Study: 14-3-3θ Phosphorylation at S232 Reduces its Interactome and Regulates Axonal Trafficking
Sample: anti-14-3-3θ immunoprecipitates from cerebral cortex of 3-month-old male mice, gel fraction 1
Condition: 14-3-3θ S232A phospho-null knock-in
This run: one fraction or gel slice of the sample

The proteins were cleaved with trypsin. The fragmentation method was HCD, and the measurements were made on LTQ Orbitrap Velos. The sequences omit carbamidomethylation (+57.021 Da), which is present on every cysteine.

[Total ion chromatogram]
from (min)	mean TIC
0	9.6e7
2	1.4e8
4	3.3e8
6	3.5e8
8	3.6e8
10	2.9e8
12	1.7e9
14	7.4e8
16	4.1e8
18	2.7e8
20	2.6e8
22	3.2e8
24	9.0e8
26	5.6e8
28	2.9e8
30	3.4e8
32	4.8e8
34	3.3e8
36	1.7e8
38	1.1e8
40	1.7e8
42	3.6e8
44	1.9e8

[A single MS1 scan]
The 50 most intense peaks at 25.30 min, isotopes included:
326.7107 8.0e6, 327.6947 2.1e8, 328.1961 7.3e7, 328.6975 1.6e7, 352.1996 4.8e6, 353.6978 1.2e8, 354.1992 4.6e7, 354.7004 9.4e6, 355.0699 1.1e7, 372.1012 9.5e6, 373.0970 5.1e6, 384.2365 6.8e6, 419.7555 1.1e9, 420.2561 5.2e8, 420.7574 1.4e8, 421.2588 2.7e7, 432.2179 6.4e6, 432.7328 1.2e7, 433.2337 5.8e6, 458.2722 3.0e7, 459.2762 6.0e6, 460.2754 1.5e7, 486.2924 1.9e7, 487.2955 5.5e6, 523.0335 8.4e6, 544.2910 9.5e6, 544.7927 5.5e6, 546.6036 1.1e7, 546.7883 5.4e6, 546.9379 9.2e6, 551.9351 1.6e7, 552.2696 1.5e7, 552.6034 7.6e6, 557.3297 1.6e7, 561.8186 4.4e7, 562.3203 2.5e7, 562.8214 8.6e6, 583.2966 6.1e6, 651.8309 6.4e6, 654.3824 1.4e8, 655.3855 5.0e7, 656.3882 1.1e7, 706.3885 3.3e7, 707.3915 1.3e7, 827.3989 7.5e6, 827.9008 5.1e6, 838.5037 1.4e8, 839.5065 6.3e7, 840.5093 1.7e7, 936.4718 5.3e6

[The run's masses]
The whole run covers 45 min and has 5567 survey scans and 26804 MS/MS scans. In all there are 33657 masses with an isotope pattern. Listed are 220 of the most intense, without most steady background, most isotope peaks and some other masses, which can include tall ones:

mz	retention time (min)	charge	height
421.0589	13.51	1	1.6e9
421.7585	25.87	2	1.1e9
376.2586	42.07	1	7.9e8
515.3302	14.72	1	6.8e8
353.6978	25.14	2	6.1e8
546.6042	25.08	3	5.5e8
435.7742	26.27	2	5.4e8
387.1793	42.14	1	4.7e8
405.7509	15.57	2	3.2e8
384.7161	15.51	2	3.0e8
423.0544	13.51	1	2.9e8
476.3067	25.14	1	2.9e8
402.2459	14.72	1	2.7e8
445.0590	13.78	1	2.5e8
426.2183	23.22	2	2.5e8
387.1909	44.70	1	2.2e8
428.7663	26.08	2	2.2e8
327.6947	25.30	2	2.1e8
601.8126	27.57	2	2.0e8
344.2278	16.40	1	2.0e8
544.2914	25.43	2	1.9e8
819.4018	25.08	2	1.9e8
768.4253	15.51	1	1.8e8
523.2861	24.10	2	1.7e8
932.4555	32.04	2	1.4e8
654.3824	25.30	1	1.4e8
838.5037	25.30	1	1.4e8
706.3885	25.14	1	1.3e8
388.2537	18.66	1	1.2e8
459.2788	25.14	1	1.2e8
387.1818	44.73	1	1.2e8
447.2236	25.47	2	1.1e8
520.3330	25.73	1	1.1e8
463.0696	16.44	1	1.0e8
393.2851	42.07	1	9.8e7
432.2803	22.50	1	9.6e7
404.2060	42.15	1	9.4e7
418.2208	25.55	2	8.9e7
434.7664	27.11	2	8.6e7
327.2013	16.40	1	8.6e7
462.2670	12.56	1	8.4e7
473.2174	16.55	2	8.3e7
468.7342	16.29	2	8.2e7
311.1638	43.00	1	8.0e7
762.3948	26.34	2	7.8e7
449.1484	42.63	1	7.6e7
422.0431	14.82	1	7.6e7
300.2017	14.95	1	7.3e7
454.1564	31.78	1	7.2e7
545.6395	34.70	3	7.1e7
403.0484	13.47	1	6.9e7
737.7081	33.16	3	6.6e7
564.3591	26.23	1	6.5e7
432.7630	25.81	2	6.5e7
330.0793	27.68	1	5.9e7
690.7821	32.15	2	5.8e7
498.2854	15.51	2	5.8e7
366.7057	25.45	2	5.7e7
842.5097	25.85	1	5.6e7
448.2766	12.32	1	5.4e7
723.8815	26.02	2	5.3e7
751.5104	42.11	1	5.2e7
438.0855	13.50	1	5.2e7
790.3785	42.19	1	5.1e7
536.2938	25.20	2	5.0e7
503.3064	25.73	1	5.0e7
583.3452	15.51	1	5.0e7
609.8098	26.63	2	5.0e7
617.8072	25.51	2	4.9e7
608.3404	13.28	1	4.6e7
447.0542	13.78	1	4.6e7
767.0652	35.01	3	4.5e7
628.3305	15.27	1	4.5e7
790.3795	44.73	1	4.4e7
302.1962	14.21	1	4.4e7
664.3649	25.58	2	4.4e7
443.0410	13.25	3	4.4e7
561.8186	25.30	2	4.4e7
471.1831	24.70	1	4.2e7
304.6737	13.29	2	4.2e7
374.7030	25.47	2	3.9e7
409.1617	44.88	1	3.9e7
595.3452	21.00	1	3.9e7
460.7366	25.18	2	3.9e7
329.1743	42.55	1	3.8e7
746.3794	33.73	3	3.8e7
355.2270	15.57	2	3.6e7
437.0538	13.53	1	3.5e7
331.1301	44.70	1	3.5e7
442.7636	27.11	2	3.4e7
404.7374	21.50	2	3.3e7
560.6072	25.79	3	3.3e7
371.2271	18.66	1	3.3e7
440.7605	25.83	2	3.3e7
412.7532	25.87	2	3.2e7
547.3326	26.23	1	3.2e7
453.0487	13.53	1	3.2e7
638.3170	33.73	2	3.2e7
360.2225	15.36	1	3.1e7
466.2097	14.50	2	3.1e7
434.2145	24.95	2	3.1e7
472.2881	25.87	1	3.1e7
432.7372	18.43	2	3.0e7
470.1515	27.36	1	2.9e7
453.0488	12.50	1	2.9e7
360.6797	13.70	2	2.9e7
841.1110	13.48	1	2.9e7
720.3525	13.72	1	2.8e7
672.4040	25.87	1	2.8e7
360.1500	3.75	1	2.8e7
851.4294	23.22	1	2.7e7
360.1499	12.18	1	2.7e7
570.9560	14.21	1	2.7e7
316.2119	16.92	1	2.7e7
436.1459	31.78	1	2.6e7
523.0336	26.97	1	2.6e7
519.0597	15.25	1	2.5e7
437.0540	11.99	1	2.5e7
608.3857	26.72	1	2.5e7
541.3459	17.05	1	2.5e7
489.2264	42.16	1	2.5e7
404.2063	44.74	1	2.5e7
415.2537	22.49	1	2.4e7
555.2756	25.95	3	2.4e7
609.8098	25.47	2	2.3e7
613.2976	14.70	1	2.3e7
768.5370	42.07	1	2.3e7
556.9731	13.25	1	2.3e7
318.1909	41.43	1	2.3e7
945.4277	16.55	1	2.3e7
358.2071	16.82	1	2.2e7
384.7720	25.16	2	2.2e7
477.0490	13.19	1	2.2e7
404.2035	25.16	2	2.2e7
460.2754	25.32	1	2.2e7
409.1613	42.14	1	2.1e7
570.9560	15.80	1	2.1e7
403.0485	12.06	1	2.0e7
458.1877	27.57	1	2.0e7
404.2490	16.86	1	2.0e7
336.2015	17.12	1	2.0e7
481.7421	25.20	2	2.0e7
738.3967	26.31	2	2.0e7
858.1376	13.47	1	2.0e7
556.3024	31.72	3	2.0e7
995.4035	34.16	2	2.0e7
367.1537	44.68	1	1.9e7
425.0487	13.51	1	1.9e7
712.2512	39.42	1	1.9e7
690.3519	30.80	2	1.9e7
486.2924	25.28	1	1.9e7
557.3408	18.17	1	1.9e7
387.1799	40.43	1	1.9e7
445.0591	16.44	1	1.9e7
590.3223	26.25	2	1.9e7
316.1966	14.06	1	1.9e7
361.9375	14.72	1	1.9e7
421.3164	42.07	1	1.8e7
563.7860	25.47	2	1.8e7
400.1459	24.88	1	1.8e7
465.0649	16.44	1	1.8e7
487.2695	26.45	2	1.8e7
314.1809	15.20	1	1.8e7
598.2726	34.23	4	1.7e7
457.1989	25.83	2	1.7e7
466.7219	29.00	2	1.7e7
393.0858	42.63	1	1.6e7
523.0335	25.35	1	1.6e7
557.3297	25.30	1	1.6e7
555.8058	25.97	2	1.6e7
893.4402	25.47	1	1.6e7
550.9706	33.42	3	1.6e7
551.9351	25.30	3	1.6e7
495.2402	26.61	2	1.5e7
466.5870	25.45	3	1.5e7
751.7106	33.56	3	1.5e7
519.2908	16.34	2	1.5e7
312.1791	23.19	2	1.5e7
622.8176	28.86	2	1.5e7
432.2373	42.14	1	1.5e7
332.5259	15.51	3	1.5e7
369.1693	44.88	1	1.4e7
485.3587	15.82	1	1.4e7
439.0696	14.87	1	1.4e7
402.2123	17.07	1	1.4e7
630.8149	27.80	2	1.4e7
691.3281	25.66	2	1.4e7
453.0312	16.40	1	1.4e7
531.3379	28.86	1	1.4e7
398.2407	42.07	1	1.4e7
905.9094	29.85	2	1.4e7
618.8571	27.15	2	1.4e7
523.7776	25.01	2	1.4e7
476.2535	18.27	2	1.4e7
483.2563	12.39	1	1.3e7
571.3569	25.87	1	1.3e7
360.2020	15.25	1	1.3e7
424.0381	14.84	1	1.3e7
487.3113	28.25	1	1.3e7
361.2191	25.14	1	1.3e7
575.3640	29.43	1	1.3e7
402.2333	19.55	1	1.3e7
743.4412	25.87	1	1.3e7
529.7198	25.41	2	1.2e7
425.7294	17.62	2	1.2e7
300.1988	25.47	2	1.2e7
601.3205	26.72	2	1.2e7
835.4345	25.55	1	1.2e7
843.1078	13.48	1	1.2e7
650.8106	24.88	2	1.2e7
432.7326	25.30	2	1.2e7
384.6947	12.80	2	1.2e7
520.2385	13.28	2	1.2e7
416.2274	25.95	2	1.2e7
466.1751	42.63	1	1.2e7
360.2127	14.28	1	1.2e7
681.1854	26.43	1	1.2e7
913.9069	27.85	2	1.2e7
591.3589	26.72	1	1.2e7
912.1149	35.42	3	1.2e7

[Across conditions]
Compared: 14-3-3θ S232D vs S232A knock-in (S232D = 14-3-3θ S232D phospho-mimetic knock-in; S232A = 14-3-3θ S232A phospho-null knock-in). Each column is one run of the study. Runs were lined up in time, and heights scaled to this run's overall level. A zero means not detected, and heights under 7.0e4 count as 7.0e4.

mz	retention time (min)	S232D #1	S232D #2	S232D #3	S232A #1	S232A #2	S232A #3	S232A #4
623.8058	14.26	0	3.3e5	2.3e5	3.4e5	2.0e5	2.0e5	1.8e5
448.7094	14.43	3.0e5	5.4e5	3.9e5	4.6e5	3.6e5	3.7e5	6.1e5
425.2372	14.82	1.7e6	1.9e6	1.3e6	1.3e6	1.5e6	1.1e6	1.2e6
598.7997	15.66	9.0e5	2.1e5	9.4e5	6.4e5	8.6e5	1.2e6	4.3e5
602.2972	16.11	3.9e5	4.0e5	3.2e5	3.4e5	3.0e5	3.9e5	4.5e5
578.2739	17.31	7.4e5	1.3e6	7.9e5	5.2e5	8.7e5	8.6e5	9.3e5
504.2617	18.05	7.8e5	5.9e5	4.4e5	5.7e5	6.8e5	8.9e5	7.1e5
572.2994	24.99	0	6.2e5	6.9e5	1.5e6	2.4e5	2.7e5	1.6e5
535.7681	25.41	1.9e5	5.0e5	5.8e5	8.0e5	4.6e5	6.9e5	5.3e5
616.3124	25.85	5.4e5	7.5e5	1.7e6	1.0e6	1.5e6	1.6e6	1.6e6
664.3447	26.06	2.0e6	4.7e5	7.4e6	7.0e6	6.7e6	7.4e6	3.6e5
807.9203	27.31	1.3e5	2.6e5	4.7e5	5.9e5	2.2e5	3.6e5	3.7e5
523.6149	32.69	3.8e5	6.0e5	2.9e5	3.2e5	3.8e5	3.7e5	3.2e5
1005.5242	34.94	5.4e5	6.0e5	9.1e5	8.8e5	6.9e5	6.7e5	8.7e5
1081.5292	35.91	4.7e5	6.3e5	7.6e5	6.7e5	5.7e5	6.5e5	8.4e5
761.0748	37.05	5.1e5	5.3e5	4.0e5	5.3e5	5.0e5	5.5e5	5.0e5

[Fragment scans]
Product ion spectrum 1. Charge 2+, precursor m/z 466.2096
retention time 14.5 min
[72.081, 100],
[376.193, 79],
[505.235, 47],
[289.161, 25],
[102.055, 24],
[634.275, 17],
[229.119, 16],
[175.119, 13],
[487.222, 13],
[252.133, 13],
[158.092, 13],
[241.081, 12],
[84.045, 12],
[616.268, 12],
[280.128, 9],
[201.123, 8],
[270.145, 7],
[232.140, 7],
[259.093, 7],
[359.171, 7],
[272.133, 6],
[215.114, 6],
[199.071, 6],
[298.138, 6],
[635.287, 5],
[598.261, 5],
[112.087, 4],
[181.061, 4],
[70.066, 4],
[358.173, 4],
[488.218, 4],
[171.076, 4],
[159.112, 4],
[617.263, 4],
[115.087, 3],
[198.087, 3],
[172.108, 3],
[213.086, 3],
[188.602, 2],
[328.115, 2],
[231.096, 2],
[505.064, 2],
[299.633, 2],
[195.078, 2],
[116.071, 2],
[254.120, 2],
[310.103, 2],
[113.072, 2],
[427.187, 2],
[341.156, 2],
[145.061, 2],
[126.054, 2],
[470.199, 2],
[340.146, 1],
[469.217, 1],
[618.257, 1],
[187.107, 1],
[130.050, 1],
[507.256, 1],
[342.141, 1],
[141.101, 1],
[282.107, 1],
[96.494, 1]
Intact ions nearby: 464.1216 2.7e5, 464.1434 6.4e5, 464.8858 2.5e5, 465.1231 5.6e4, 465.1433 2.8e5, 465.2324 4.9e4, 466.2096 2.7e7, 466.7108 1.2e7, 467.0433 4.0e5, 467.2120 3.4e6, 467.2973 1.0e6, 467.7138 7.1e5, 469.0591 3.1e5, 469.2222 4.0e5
Proposed peptides:
1) (pyro)-QSVEESGGR, high, 99%
Annotation:
72.081,imm. V
84.045,a1
102.055,imm. E
112.087,imm. R-NH3
145.061,SG internal
158.092,y1-NH3
159.112,SV-CO internal
171.076,a2
175.119,y1
181.061,b2-H2O
187.107,SV internal
188.602,y4²⁺
199.071,b2
201.123,VE-CO internal
215.114,y2-NH3
229.119,VE internal
231.096,EE-CO internal
232.140,y2
241.081,EE-H2O internal
259.093,EE internal
270.145,a3
272.133,y3-NH3
280.128,b3-H2O
289.161,y3
298.138,b3
376.193,y4
487.222,y5-H2O
488.218,y5-H2O+i
505.235,y5
616.268,y6-H2O
617.263,y6-H2O+i
618.257,y6-H2O+2i
634.275,y6
635.287,y6+i

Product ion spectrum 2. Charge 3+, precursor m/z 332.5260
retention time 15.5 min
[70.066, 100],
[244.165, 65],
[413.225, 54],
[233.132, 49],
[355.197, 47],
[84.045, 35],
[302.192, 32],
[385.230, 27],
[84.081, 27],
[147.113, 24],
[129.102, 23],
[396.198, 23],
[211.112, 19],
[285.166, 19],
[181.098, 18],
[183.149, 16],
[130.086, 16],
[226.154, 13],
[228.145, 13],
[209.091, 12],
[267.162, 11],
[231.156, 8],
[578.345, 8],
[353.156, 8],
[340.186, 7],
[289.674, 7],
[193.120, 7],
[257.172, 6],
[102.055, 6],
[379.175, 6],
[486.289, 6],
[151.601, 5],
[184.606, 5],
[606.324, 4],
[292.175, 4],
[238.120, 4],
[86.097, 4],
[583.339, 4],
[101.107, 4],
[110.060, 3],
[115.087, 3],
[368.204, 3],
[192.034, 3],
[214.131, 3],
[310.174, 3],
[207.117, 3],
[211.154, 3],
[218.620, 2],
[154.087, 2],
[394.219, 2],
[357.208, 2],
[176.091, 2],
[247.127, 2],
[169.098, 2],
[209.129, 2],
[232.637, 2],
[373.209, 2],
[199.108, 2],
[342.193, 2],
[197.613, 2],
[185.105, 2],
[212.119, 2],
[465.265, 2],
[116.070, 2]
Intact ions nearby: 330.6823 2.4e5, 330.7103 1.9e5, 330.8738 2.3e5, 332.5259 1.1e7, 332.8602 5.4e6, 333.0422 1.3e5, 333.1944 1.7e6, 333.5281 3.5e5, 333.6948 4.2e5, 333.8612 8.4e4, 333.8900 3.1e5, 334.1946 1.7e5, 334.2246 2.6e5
Proposed peptides:
1) ARGQPLEPK, high, 99%
Annotation:
70.066,imm. P
84.045,imm. E-H2O
84.081,imm. K-NH3
86.097,imm. L/I
101.107,imm. K
102.055,imm. E
129.102,y1-H2O
130.086,y1-NH3
147.113,y1
207.117,b4²⁺
214.131,RG internal
226.154,y2-H2O
228.145,b2
244.165,y2
247.127,b5-NH3²⁺
257.172,a3
285.166,b3
292.175,y5²⁺
340.186,PLE internal
342.193,RGQ internal
355.197,y3-H2O
373.209,y3
385.230,a4
396.198,b4-NH3
413.225,b4
486.289,y4
583.339,y5
606.324,b6-NH3

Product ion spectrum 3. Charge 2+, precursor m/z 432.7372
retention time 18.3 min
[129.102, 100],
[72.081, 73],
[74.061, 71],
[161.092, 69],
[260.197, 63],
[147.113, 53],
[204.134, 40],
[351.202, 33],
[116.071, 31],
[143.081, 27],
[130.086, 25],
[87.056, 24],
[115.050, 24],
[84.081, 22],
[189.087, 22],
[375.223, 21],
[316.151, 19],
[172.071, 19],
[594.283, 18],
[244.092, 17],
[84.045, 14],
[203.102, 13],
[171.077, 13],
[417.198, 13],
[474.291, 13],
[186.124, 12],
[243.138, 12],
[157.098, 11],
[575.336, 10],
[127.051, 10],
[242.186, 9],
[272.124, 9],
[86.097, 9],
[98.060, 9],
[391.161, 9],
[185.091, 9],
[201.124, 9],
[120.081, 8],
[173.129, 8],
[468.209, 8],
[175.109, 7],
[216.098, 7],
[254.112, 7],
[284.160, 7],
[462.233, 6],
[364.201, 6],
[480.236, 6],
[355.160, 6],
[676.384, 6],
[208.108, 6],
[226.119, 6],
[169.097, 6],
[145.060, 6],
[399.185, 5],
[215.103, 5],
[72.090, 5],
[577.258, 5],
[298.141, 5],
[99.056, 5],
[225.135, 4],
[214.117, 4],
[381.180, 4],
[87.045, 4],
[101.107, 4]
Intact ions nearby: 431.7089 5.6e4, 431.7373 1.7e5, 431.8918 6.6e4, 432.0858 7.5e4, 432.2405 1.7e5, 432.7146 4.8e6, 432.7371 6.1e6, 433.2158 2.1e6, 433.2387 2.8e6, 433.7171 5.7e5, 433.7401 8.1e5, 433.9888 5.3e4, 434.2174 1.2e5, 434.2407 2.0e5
Proposed peptides:
1) TSTTVDLK, high, 99%
Annotation:
72.081,imm. V
74.061,a1
84.081,imm. K-NH3
86.097,imm. L/I
101.107,imm. K
129.102,y1-H2O
130.086,y1-NH3
147.113,y1
161.092,a2
171.077,b2-H2O
173.129,TV-CO internal
175.109,TT-CO internal
185.091,TT-H2O internal
189.087,b2
201.124,TV internal
203.102,TT internal
215.103,VD internal
242.186,y2-H2O
260.197,y2
272.124,b3-H2O
298.141,TVD-H2O internal
316.151,TVD internal
375.223,y3
417.198,TTVD internal
474.291,y4
575.336,y5
676.384,y6

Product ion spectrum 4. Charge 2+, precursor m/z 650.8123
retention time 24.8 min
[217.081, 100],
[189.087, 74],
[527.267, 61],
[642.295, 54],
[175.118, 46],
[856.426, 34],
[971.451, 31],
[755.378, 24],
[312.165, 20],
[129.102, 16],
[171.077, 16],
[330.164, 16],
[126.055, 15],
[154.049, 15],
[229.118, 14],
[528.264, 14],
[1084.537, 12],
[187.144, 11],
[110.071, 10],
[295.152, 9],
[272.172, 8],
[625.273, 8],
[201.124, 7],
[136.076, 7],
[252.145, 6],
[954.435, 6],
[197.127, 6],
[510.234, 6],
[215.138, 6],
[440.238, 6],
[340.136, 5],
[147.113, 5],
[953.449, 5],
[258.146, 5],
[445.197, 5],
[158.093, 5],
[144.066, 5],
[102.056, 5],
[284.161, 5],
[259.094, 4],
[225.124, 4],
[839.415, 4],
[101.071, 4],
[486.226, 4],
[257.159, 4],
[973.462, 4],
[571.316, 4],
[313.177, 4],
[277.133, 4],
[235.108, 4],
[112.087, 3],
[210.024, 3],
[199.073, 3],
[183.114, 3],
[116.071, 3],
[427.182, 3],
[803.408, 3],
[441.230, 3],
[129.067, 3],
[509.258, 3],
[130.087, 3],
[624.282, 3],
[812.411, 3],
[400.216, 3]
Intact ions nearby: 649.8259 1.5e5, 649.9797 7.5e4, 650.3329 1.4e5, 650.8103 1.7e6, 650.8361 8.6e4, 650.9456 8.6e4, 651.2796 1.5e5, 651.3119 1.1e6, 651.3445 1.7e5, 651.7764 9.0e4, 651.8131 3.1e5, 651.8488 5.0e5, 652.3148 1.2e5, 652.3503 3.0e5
Proposed peptides:
1) SELDTIDSQHR, high, 99%
Annotation:
101.071,imm. Q
102.056,imm. E
110.071,imm. H
112.087,imm. R-NH3
158.093,y1-NH3
175.118,y1
187.144,TI-CO internal
189.087,a2
197.127,TI-H2O internal
199.073,b2-H2O
201.124,LD-CO internal
215.138,TI internal
217.081,b2
229.118,LD internal
295.152,y2-NH3
330.164,b3
427.182,b4-H2O
440.238,y3
445.197,DTID internal
486.226,y8²⁺
509.258,y4-H2O
527.267,y4
528.264,y4+i
624.282,y5-H2O
625.273,y5-NH3
642.295,y5
755.378,y6
856.426,y7
953.449,y8-H2O
954.435,y8-NH3
971.451,y8
1084.537,y9

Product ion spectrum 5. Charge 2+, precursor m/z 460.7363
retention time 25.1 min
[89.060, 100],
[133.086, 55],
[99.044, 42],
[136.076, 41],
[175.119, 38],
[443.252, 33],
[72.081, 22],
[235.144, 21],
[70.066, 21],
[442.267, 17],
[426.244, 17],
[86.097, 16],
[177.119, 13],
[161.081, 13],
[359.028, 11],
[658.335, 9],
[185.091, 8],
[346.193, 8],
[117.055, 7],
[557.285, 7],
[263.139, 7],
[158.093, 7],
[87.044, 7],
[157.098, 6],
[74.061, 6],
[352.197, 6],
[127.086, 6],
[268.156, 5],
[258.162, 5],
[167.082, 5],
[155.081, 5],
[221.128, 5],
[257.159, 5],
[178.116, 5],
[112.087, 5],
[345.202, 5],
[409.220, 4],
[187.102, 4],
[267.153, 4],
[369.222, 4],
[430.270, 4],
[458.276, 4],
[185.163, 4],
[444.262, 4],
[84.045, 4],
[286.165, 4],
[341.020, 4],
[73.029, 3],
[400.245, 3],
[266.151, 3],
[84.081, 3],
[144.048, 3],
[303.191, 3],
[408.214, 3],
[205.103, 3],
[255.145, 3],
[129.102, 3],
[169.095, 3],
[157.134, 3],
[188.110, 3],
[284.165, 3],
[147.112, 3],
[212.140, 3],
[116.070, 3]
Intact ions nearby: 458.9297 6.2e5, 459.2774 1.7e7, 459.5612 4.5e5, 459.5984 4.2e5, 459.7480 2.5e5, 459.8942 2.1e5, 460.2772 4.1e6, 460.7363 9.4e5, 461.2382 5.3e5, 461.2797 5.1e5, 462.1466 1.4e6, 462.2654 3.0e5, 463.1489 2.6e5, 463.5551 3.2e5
Proposed peptides:
1) VYTMGPPR, high, 99%
Annotation:
70.066,imm. P
72.081,imm. V
74.061,imm. T
112.087,imm. R-NH3
136.076,imm. Y
158.093,y1-NH3
175.119,y1
235.144,a2
255.145,y2-NH3
263.139,b2
352.197,y3-NH3
369.222,y3
409.220,y4-NH3
426.244,y4
557.285,y5
658.335,y6

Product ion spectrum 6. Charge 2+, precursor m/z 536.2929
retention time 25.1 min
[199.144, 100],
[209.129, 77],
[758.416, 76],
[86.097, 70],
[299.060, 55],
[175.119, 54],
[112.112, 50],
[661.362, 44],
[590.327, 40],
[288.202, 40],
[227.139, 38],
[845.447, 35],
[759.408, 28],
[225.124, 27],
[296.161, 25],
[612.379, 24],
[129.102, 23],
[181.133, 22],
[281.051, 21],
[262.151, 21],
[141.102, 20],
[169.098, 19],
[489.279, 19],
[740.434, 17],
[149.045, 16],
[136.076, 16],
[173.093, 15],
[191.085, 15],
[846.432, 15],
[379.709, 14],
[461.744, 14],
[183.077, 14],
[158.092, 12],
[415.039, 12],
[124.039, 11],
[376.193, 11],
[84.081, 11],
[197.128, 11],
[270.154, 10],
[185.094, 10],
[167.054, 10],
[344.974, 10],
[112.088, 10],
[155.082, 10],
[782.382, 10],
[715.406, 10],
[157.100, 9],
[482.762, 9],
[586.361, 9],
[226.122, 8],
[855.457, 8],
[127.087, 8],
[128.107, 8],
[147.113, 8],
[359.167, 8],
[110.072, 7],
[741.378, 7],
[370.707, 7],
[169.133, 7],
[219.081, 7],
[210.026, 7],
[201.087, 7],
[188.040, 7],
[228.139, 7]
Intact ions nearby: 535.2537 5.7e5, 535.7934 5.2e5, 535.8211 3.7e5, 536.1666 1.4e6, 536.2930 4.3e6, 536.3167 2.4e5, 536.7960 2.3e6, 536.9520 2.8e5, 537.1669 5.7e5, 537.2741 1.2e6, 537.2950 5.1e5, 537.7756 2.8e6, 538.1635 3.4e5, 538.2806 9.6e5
Proposed peptides:
1) (+26)-LSSPATLNSR, fairly high, 85%
Annotation:
86.097,imm. L/I
112.088,imm. R-NH3
112.112,a1
141.102,PA-CO internal
155.082,AT-H2O internal
157.100,SP-CO internal
158.092,y1-NH3
169.098,PA internal
173.093,AT internal
175.119,y1
185.094,SP internal
199.144,a2
209.129,b2-H2O
227.139,b2
228.139,LN internal
262.151,y2
296.161,b3-H2O
359.167,y3-NH3
370.707,y7-H2O²⁺
376.193,y3
379.709,y7²⁺
489.279,y4
590.327,y5
661.362,y6
758.416,y7
759.408,y7+i
845.447,y8

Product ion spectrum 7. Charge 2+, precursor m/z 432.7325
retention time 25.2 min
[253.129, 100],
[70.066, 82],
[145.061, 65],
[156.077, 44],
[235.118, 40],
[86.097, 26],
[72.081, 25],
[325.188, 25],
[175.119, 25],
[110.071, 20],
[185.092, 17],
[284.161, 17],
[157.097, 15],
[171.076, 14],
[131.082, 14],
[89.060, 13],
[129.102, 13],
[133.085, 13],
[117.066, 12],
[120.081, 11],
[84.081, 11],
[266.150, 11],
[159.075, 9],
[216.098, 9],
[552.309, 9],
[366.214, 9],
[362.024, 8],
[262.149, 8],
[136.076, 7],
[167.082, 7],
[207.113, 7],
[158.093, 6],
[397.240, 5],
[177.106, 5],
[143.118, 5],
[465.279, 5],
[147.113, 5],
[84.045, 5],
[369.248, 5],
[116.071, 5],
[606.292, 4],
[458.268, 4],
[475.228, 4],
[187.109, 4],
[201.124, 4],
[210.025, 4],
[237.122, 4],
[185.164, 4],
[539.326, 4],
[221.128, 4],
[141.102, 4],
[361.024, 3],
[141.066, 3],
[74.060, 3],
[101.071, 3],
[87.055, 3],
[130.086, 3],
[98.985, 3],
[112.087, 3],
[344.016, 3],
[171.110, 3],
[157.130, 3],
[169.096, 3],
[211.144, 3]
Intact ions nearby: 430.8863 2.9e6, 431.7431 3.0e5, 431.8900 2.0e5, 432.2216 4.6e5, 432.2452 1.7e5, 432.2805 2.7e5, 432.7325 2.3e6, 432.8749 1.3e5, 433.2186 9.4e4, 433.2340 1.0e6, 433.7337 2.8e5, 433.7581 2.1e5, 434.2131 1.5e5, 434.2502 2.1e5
Proposed peptides:
1) SGAPSVLPH, high, 99%
Annotation:
70.066,imm. P
72.081,imm. V
86.097,imm. L/I
110.071,imm. H
117.066,a2
141.102,AP-CO internal
145.061,b2
156.077,y1
157.097,PS-CO internal
167.082,PS-H2O internal
169.096,AP internal
185.092,PS internal
187.109,SV internal
211.144,LP internal
216.098,b3
235.118,y2-H2O
253.129,y2
266.150,PSV-H2O internal
284.161,PSV internal
325.188,y6²⁺
366.214,y3
397.240,PSVL internal
465.279,y4
552.309,y5

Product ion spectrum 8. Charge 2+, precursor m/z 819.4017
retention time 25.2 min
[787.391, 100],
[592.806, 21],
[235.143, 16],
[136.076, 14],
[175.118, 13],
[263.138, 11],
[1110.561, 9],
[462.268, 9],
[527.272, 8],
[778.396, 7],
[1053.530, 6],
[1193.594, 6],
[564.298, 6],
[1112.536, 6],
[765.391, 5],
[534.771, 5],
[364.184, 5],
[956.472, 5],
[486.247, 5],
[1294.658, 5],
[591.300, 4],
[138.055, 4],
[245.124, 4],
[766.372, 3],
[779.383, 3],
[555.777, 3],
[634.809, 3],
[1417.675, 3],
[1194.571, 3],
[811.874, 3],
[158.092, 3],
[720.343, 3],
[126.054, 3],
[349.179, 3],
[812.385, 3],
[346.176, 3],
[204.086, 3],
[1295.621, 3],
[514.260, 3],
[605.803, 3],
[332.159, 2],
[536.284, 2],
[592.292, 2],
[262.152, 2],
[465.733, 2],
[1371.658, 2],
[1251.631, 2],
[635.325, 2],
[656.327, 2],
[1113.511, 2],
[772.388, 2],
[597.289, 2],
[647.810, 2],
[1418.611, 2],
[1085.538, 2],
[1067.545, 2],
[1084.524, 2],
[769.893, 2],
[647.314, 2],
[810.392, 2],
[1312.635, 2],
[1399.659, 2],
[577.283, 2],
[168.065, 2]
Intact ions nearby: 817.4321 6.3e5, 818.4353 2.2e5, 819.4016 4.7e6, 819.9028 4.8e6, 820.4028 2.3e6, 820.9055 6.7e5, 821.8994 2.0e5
Proposed peptides:
1) VYTM(ox)GPPREELSSR, high, 99%
Annotation:
136.076,imm. Y
158.092,y1-NH3
175.118,y1
235.143,a2
245.124,b2-H2O
262.152,y2
263.138,b2
332.159,y3-NH3
346.176,b3-H2O
349.179,y3
364.184,b3
462.268,y4
527.272,y9-NH3²⁺
555.777,y10-NH3²⁺
564.298,y10²⁺
591.300,y5
720.343,y6
769.893,y13²⁺
787.391,p-CH4SO²⁺
810.392,p-H2O²⁺
956.472,y8-NH3
1053.530,y9-NH3
1110.561,y10-NH3
1112.536,b10-CH4SO
1312.635,b12-CH4SO

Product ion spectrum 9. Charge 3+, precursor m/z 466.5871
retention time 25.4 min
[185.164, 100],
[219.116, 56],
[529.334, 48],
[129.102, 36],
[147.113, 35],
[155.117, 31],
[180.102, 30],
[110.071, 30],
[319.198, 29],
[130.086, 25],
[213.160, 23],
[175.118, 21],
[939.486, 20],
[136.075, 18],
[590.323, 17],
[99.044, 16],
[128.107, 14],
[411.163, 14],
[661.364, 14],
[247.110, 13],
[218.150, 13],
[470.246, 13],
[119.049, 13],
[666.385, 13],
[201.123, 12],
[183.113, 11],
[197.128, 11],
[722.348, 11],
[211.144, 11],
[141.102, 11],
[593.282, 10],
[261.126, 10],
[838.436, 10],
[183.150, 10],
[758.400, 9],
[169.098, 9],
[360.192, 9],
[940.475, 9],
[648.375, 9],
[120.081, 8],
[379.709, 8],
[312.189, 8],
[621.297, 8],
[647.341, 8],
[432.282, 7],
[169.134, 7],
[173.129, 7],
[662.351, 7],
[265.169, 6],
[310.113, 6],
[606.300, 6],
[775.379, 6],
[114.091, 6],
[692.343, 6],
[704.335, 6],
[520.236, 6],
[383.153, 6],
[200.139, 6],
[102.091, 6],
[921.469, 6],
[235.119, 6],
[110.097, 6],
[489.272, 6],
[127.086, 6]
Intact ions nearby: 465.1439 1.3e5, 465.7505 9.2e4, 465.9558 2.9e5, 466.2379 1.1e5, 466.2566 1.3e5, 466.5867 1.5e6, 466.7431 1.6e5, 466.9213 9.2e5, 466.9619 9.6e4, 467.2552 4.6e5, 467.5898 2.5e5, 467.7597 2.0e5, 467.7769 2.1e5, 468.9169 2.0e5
Proposed peptides:
1) VIM(ox)VTGDHPITAK, high, 99%
Annotation:
110.071,imm. H
129.102,y1-H2O
130.086,y1-NH3
147.113,y1
183.150,PI-CO internal
185.164,a2
200.139,y2-H2O
201.123,y2-NH3
211.144,PI internal
213.160,b2
218.150,y2
219.116,M(ox)V-CO internal
235.119,HP internal
247.110,M(ox)V internal
261.126,IM(ox) internal
265.169,y5²⁺
310.113,GDH internal
312.189,PIT internal
319.198,y3
360.192,b3
411.163,TGDH internal
432.282,y4
470.246,y9²⁺
529.334,y5
593.282,y11²⁺
648.375,y6-H2O
666.385,y6
838.436,y8
921.469,y9-H2O
939.486,y9
940.475,y9+i

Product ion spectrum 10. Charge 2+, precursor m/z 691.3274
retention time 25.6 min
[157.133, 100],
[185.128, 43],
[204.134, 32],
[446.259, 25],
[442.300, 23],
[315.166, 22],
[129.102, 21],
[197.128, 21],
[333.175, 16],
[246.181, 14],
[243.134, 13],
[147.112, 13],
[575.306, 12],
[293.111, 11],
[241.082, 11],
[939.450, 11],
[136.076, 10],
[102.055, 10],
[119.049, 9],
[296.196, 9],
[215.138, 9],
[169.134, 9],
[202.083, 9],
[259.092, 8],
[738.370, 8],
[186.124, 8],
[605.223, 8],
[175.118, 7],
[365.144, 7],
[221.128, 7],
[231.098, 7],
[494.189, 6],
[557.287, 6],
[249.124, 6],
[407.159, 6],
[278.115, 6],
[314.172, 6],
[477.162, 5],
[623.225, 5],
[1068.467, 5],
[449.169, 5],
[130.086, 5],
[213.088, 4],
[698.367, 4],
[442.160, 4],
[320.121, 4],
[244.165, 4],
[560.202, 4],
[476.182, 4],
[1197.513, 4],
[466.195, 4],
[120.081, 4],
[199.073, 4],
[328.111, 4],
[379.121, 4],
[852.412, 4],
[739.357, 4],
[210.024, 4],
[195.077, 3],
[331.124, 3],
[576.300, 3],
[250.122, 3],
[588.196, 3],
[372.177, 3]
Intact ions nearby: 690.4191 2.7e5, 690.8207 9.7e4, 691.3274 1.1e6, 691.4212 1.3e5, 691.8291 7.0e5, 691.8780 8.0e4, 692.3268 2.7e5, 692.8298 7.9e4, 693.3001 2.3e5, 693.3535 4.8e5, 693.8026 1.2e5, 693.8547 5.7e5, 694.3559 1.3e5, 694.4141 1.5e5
Proposed peptides:
1) ALEESNYELEGK, high, 99%
Annotation:
102.055,imm. E
129.102,y1-H2O
130.086,y1-NH3
136.076,imm. Y
147.112,y1
157.133,a2
185.128,b2
186.124,y2-H2O
202.083,SN internal
204.134,y2
215.138,LE-CO internal
231.098,EE-CO internal
241.082,EE-H2O internal
243.134,LE internal
250.122,NY-CO internal
259.092,EE internal
278.115,NY internal
293.111,YE internal
314.172,b3
315.166,y3-H2O
331.124,ESN internal
333.175,y3
365.144,SNY internal
372.177,LEE internal
407.159,NYE internal
446.259,y4
494.189,ESNY internal
557.287,y5-H2O
575.306,y5
576.300,y5+i
738.370,y6
852.412,y7
939.450,y8
1068.467,y9
1197.513,y10

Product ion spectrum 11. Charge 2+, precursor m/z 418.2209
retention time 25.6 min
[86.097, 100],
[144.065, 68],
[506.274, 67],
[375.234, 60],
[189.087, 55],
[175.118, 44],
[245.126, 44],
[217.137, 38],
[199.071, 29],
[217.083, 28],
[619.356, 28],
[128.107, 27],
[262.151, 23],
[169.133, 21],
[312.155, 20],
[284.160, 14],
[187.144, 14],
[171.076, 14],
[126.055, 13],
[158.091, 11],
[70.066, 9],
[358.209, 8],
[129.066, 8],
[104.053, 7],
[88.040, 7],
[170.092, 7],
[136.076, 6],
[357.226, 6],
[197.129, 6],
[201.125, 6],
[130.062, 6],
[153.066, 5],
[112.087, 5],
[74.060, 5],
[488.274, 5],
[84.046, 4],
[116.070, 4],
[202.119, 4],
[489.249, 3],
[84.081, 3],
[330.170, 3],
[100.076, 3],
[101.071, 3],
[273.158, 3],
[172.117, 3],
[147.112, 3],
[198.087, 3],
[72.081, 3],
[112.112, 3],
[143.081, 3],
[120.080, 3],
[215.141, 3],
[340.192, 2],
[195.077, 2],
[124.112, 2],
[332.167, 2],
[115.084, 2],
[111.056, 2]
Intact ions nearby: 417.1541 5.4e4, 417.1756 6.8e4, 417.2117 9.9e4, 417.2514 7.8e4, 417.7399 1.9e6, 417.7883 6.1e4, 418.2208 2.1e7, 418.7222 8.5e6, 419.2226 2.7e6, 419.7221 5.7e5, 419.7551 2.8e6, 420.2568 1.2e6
Proposed peptides:
1) DTLMISR, high, 99%
Annotation:
74.060,imm. T
86.097,imm. L/I
88.040,a1
104.053,imm. M
112.087,imm. R-NH3
158.091,y1-NH3
175.118,y1
187.144,TL-CO internal
189.087,a2
197.129,TL-H2O internal
199.071,b2-H2O
201.125,IS internal
215.141,TL internal
217.083,b2
245.126,y2-NH3
262.151,y2
312.155,b3-H2O
330.170,b3
332.167,MIS internal
357.226,y3-H2O
358.209,y3-NH3
375.234,y3
489.249,y4-NH3
506.274,y4
619.356,y5

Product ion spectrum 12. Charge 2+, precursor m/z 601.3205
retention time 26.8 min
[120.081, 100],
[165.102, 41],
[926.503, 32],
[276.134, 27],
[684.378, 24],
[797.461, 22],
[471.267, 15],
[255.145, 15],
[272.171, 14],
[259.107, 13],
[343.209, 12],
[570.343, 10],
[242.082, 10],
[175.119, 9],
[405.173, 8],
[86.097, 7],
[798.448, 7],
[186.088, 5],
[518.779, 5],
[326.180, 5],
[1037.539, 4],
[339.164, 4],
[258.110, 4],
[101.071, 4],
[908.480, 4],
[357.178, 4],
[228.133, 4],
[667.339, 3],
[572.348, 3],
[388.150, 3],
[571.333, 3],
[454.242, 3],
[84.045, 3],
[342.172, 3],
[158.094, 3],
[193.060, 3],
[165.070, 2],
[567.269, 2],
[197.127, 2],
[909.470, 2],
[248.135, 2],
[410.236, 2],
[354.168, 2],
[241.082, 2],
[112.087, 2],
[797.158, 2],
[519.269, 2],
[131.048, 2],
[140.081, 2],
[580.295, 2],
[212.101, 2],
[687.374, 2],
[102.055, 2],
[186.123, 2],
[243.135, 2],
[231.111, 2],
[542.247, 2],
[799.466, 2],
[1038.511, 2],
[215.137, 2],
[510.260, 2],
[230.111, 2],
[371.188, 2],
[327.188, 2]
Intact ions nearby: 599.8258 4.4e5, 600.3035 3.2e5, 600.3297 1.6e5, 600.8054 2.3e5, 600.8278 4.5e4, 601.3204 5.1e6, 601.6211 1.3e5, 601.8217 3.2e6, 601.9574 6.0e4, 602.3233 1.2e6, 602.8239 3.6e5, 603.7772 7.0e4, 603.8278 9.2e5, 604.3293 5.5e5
Proposed peptides:
1) FQELNVQAPR, high, 99%
Annotation:
84.045,imm. E-H2O
86.097,imm. L/I
101.071,imm. Q
102.055,imm. E
112.087,imm. R-NH3
120.081,imm. F
158.094,y1-NH3
175.119,y1
215.137,EL-CO internal
228.133,LN internal
230.111,QE-CO internal
243.135,EL internal
255.145,y2-NH3
258.110,QE internal
259.107,b2-NH3
272.171,y2
276.134,b2
326.180,y3-NH3
327.188,y3-NH3+i
339.164,ELN-H2O internal
342.172,NVQ internal
343.209,y3
357.178,ELN internal
371.188,QEL internal
388.150,b3-NH3
405.173,b3
454.242,y4-NH3
471.267,y4
518.779,y9-H2O²⁺
519.269,y9-NH3²⁺
684.378,y6
797.461,y7
909.470,y8-NH3
926.503,y8
1037.539,y9-NH3

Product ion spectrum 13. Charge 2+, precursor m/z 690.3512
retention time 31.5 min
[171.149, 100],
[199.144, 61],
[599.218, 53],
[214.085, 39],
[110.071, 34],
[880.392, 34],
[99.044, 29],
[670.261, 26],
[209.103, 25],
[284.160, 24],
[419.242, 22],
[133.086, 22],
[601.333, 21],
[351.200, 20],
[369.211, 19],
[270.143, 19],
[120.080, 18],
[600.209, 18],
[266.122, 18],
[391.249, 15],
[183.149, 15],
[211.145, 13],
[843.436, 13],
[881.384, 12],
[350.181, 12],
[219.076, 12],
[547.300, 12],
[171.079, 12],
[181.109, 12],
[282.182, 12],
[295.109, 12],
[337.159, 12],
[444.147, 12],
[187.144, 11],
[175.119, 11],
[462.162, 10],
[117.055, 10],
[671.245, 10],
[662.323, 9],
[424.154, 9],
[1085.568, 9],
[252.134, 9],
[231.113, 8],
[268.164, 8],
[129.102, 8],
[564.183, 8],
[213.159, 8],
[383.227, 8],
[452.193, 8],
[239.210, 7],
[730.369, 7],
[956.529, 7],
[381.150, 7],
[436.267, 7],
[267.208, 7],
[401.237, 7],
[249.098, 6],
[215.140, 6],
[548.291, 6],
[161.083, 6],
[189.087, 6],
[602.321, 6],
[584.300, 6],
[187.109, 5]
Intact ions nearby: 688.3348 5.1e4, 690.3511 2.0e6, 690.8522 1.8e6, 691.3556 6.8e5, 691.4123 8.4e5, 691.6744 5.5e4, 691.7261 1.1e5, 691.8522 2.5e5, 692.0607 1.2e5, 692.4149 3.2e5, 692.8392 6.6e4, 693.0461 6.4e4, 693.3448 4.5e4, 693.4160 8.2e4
Proposed peptides:
1) FM(ox)ELLEPLSER, fairly high, 90%
Annotation:
120.080,imm. F
175.119,y1
231.113,b2-CH4SO
295.109,b2
424.154,b3
584.300,y5-NH3
601.333,y5
730.369,y6
843.436,y7
956.529,y8
1085.568,y9

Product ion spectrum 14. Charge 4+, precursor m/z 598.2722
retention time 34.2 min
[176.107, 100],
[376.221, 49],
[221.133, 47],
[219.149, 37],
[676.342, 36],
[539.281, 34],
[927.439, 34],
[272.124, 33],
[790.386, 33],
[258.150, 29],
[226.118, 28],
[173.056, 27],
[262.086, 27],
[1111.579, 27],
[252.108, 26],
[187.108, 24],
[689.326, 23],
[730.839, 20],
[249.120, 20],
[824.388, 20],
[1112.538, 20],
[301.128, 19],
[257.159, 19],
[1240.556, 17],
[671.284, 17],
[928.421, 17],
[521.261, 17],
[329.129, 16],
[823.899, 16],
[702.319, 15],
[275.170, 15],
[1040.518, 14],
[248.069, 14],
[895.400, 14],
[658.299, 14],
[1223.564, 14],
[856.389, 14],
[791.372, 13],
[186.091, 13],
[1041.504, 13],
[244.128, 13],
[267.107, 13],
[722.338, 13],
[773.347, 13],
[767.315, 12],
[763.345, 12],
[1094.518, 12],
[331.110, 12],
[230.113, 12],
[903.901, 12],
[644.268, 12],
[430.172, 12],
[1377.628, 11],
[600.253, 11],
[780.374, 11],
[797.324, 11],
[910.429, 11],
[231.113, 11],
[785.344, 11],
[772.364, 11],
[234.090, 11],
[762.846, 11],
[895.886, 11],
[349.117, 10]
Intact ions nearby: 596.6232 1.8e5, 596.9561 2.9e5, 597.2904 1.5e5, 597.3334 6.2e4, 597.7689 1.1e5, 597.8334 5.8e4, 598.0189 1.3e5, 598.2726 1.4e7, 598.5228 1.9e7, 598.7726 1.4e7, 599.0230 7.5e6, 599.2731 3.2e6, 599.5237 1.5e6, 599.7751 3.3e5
Proposed peptides:
1) GDVFTCSVM(ox)HEALHNHYTQK, high, 99%
Annotation:
173.056,b2
187.108,SV internal
226.118,y5³⁺
230.113,TQ internal
231.113,FT-H2O internal
234.090,TC-CO internal
244.128,a3
248.069,CS internal
249.120,FT internal
252.108,HN internal
257.159,y2-H2O
258.150,y2-NH3
262.086,TC internal
267.107,HE internal
272.124,b3
275.170,y2
301.128,HY internal
331.110,TCS-H2O internal
349.117,TCS internal
376.221,y3
521.261,y4-H2O
539.281,y4
676.342,y5
689.326,y11²⁺
762.846,y12²⁺
763.345,y12²⁺+i
767.315,b7
772.364,y6-H2O
773.347,y6-NH3
790.386,y6
910.429,y7-NH3
927.439,y7
1040.518,y8
1041.504,y8+i
1094.518,y9-NH3
1111.579,y9
1223.564,y10-NH3
1377.628,y11

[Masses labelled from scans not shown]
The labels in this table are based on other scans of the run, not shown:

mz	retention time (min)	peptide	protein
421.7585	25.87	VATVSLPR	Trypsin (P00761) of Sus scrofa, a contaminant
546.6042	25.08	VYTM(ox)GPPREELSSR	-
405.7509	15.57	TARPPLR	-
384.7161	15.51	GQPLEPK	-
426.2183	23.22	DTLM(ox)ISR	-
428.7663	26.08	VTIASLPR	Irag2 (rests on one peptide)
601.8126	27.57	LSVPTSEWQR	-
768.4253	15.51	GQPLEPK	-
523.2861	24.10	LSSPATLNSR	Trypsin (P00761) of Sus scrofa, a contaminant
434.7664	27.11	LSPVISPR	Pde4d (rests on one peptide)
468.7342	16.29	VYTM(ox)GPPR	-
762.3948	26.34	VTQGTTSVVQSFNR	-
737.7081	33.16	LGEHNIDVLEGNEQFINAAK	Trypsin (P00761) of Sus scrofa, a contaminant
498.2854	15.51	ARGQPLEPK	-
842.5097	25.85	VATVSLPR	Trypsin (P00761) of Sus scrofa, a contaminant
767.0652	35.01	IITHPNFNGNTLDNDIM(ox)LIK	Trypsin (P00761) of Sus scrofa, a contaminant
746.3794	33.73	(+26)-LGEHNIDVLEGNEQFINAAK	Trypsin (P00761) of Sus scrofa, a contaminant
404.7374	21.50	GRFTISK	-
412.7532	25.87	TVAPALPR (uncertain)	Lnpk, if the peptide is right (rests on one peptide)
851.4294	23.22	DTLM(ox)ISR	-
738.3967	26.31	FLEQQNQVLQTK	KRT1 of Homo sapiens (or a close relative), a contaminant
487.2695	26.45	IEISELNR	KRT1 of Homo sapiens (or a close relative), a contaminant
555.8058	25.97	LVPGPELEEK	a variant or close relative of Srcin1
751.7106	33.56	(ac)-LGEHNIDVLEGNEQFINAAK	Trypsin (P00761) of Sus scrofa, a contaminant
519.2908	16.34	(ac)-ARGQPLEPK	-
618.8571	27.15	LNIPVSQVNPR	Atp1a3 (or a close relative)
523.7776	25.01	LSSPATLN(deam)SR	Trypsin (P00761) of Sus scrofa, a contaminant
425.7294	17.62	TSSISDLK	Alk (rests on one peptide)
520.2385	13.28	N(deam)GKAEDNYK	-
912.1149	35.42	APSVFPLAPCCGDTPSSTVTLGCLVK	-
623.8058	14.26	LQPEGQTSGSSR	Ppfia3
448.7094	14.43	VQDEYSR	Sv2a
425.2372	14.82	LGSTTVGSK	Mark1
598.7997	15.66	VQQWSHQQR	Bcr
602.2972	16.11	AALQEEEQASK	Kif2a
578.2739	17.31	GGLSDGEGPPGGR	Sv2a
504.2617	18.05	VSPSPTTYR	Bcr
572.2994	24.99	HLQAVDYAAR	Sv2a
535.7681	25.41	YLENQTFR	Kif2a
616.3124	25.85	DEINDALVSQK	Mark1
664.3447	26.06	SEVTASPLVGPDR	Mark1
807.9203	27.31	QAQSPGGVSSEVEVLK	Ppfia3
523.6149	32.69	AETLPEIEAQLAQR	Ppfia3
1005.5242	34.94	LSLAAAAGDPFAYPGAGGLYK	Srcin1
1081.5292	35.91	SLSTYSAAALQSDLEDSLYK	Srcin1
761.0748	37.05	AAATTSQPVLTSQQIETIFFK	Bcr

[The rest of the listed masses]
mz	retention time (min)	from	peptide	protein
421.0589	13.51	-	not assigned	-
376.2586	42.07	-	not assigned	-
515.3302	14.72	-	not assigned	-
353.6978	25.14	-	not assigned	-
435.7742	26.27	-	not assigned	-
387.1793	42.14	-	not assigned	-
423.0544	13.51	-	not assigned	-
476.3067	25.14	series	probably a PEG-type polymer or detergent, one of a series 44.026 Da apart in neutral mass	-
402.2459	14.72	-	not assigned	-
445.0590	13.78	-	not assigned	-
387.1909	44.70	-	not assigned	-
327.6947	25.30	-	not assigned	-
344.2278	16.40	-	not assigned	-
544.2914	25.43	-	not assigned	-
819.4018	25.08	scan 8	VYTM(ox)GPPREELSSR	-
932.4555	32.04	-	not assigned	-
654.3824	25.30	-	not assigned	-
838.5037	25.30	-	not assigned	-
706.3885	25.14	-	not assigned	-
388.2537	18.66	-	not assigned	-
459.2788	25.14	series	probably a PEG-type polymer or detergent, one of a series 44.026 Da apart in neutral mass	-
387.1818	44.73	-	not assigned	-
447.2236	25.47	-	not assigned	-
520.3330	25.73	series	probably a PEG-type polymer or detergent, one of a series 44.026 Da apart in neutral mass	-
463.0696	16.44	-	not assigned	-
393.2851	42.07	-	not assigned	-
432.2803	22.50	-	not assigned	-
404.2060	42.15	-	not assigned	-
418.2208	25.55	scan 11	DTLMISR	-
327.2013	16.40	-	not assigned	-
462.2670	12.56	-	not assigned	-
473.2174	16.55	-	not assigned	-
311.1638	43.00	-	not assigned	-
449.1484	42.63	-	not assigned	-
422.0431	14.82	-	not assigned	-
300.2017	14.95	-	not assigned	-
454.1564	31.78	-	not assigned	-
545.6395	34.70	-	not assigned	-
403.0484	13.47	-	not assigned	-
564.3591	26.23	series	probably a PEG-type polymer or detergent, one of a series 44.026 Da apart in neutral mass	-
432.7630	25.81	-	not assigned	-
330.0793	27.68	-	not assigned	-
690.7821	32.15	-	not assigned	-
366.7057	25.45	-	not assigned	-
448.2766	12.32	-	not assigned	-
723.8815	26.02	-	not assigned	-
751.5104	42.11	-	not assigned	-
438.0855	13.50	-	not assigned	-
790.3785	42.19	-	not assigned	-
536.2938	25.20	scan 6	(+26)-LSSPATLNSR	Trypsin (P00761) of Sus scrofa, a contaminant
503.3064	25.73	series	probably a PEG-type polymer or detergent, one of a series 44.026 Da apart in neutral mass	-
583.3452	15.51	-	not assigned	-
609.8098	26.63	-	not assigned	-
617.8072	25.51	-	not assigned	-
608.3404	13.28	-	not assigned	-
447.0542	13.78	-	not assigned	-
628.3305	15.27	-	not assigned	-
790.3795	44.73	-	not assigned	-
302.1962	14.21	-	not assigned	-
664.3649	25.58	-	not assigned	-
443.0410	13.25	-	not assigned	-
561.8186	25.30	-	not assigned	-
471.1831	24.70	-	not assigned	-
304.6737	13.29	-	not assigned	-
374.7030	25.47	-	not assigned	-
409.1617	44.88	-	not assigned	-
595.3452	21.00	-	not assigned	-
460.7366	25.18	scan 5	VYTMGPPR	-
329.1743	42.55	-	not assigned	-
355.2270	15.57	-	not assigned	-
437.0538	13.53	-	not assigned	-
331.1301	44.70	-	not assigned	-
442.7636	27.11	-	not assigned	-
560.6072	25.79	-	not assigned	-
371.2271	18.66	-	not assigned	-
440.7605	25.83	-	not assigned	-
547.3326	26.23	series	probably a PEG-type polymer or detergent, one of a series 44.026 Da apart in neutral mass	-
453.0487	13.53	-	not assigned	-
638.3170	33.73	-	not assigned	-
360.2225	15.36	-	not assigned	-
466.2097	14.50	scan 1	(pyro)-QSVEESGGR	-
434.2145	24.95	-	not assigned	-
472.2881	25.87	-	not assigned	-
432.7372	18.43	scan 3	TSTTVDLK	-
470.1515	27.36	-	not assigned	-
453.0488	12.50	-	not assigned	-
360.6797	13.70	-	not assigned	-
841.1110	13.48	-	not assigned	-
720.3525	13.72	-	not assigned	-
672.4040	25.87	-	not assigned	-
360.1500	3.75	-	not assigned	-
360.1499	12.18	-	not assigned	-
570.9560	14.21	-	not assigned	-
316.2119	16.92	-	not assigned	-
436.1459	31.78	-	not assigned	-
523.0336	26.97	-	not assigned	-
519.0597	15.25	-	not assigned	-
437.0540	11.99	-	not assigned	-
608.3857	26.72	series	probably a PEG-type polymer or detergent, one of a series 44.026 Da apart in neutral mass	-
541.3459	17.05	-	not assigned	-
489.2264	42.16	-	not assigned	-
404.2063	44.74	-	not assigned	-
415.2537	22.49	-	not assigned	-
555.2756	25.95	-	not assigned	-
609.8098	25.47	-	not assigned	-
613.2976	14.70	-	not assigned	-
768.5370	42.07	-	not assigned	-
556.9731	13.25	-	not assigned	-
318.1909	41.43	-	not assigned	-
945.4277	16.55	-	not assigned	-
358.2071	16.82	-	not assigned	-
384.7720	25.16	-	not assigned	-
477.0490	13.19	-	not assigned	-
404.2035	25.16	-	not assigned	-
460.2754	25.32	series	probably a PEG-type polymer or detergent, one of a series 44.026 Da apart in neutral mass	-
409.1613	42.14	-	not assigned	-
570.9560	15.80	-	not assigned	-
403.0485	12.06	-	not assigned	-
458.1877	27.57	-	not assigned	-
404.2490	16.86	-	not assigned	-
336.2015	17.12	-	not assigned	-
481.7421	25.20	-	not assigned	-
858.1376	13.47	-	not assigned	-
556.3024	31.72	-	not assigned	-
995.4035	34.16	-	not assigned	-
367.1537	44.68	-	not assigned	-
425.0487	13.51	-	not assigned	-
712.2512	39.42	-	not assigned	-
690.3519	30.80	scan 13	FM(ox)ELLEPLSER	Sptbn1
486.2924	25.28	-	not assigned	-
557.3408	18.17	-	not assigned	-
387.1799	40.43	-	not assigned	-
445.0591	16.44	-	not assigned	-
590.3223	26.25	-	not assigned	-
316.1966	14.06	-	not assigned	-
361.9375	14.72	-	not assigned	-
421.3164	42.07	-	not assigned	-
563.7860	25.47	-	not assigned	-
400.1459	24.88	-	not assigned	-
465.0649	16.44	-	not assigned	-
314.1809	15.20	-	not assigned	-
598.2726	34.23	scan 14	GDVFTCSVM(ox)HEALHNHYTQK	-
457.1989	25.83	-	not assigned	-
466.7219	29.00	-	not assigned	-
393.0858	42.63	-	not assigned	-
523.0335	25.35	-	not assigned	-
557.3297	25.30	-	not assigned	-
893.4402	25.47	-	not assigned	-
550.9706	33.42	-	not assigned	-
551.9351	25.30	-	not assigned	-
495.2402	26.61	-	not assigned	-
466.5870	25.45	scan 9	VIM(ox)VTGDHPITAK	Atp1a3 (or a close relative)
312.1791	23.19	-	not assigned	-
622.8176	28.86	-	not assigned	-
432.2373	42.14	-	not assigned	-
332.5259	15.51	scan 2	ARGQPLEPK	-
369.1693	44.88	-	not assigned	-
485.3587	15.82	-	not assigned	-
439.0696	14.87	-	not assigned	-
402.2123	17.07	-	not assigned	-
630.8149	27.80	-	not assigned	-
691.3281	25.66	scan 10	ALEESNYELEGK	KRT10 of Homo sapiens (or a close relative), a contaminant
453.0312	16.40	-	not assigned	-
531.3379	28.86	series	probably a PEG-type polymer or detergent, one of a series 44.026 Da apart in neutral mass	-
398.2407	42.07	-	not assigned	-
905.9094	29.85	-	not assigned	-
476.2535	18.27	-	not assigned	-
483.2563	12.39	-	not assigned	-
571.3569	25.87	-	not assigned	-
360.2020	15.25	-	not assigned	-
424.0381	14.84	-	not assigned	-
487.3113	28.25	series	probably a PEG-type polymer or detergent, one of a series 44.026 Da apart in neutral mass	-
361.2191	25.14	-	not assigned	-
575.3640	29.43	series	probably a PEG-type polymer or detergent, one of a series 44.026 Da apart in neutral mass	-
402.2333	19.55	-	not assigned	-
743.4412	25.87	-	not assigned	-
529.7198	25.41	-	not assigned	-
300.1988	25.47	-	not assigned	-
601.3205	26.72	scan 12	FQELNVQAPR	Lgi1
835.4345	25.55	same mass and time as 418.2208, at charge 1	DTLMISR	-
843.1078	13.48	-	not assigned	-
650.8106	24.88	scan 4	SELDTIDSQHR	Slc1a2
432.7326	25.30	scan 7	SGAPSVLPH	Camk2a
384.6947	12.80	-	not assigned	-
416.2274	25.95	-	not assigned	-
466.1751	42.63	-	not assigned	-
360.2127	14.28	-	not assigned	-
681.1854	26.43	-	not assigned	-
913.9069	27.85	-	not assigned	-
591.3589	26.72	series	probably a PEG-type polymer or detergent, one of a series 44.026 Da apart in neutral mass	-

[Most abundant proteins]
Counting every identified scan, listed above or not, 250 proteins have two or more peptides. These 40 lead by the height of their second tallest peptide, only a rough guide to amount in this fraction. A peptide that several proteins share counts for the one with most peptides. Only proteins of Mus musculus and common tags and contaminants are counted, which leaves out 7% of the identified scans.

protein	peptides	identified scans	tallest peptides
Trypsin (P00761, Sus scrofa), a common contaminant	18	127	1.1e9 1.7e8 6.6e7
Keratin, type II cytoskeletal 1 (KRT1, P04264, Homo sapiens), a common contaminant	37	109	2.0e7 1.8e7 1.4e7
Sodium/potassium-transporting ATPase subunit alpha-3 (Atp1a3, Q6PIC6)	40	129	1.5e7 1.4e7 9.0e6
SRC kinase signaling inhibitor 1 (Srcin1, Q9QWI6)	81	293	1.6e7 1.2e7 8.9e6
Keratin, type I cytoskeletal 10 (KRT10, P13645, Homo sapiens), a common contaminant	22	73	1.4e7 9.7e6 7.4e6
Calcium/calmodulin-dependent protein kinase type II subunit alpha (Camk2a, P11798)	16	57	1.2e7 9.3e6 8.8e6
Keratin, type I cytoskeletal 9 (KRT9, P35527, Homo sapiens), a common contaminant	25	52	1.0e7 8.3e6 7.5e6
Leucine-rich glioma-inactivated protein 1 (Lgi1, Q9JIA1)	17	56	1.2e7 7.8e6 3.1e6
Disintegrin and metalloproteinase domain-containing protein 22 (Adam22, Q9R1V6)	20	69	7.5e6 7.5e6 5.9e6
Spectrin beta chain, non-erythrocytic 1 (Sptbn1, Q62261)	53	96	1.9e7 7.1e6 4.8e6
Serine/threonine-protein kinase MARK1 (Mark1, Q8VHJ5)	29	52	1.1e7 7.0e6 2.8e6
Neurofilament light polypeptide (Nefl, P08551)	27	40	6.0e6 5.5e6 5.0e6
Excitatory amino acid transporter 2 (Slc1a2, P43006)	7	16	1.2e7 5.5e6 4.6e6
Spectrin alpha chain, non-erythrocytic 1 (Sptan1, P16546)	74	122	6.4e6 5.4e6 5.3e6
Heat shock cognate 71 kDa protein (Hspa8, P63017)	30	85	8.1e6 5.4e6 4.3e6
14-3-3 protein theta (Ywhaq, P68254)	14	37	6.7e6 5.2e6 4.9e6
Keratin, type II cytoskeletal 2 epidermal (KRT2, P35908, Homo sapiens), a common contaminant	26	54	5.1e6 4.6e6 4.3e6
Neurofilament medium polypeptide (Nefm, P08553)	26	54	4.8e6 4.5e6 2.2e6
Myelin proteolipid protein (Plp1, P60202)	4	9	4.5e6 4.2e6 3.5e6
Dihydropyrimidinase-related protein 2 (Dpysl2, O08553)	21	59	1.8e7 3.9e6 3.2e6
Clathrin heavy chain 1 (Cltc, Q68FD5)	36	88	6.6e6 3.8e6 2.4e6
Ras/Rap GTPase-activating protein SynGAP (Syngap1, F6SEU4)	27	52	4.3e6 3.7e6 3.3e6
Plasma membrane calcium-transporting ATPase 1 (Atp2b1, G5E829)	22	34	3.9e6 3.6e6 3.3e6
Potassium/sodium hyperpolarization-activated cyclic nucleotide-gated channel 2 (Hcn2, O88703)	12	18	6.2e6 3.3e6 1.7e6
Microtubule-associated protein 2 (Map2, P20357)	15	19	4.6e6 3.2e6 2.1e6
Rho GTPase-activating protein 23 (Arhgap23, Q69ZH9)	19	32	3.2e6 3.1e6 2.0e6
Sodium/potassium-transporting ATPase subunit alpha-1 (Atp1a1, Q8VDN2)	8	15	3.5e6 3.1e6 2.9e6
IQ motif and SEC7 domain-containing protein 1 (Iqsec1, Q8R0S2)	19	38	4.1e6 2.8e6 2.0e6
Catenin beta-1 (Ctnnb1, Q02248)	14	27	3.7e6 2.6e6 1.7e6
Catenin alpha-2 (Ctnna2, Q61301)	19	27	3.8e6 2.5e6 2.3e6
Catenin delta-2 (Ctnnd2, O35927)	15	25	2.6e6 2.5e6 2.2e6
SLIT-ROBO Rho GTPase-activating protein 3 (Srgap3, Q812A2)	18	24	3.1e6 2.5e6 2.2e6
SLIT-ROBO Rho GTPase-activating protein 2 (Srgap2, Q91Z67)	15	21	4.0e6 2.5e6 1.6e6
Protein kinase C gamma type (Prkcg, P63318)	14	19	2.6e6 2.5e6 2.5e6
14-3-3 protein zeta/delta (Ywhaz, P63101)	8	18	3.7e6 2.5e6 2.3e6
Protein bassoon (Bsn, O88737)	28	37	2.8e6 2.4e6 2.2e6
Cytoplasmic FMR1-interacting protein 2 (Cyfip2, Q5SQX6)	18	31	4.1e6 2.3e6 2.0e6
AP-2 complex subunit alpha-1 (Ap2a1, P17426)	15	33	5.6e6 2.2e6 1.7e6
Liprin-alpha-3 (Ppfia3, P60469)	16	21	2.3e6 2.2e6 1.9e6
HECT-type E3 ubiquitin transferase (Herc1, E9PZP8)	47	56	2.4e6 2.1e6 2.0e6

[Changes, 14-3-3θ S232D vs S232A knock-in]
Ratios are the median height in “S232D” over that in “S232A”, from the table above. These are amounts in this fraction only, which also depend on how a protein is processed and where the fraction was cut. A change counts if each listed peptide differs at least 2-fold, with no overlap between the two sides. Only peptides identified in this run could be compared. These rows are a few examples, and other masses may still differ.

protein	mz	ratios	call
Liprin-alpha-3 (Ppfia3, P60469)	807.9203, 623.8058, 523.6149	0.71, 1.1, 1.1	not clearly different
Breakpoint cluster region protein (Bcr, Q6PAJ1)	598.7997, 504.2617, 761.0748	1.2, 0.85, 0.99	not clearly different
Kinesin-like protein KIF2A (Kif2a, P28740)	535.7681, 602.2972	0.82, 1.1	not clearly different
Synaptic vesicle glycoprotein 2A (Sv2a, Q9JIS5)	572.2994, 578.2739, 448.7094	2.4, 0.91, 0.94	not clearly different
SRC kinase signaling inhibitor 1 (Srcin1, A0A571BDG0)	1005.5242, 1081.5292	0.77, 0.95	not clearly different
Serine/threonine-protein kinase MARK1 (Mark1, Q8VHJ5)	664.3447, 425.2372, 616.3124	0.29, 1.4, 0.48	not clearly different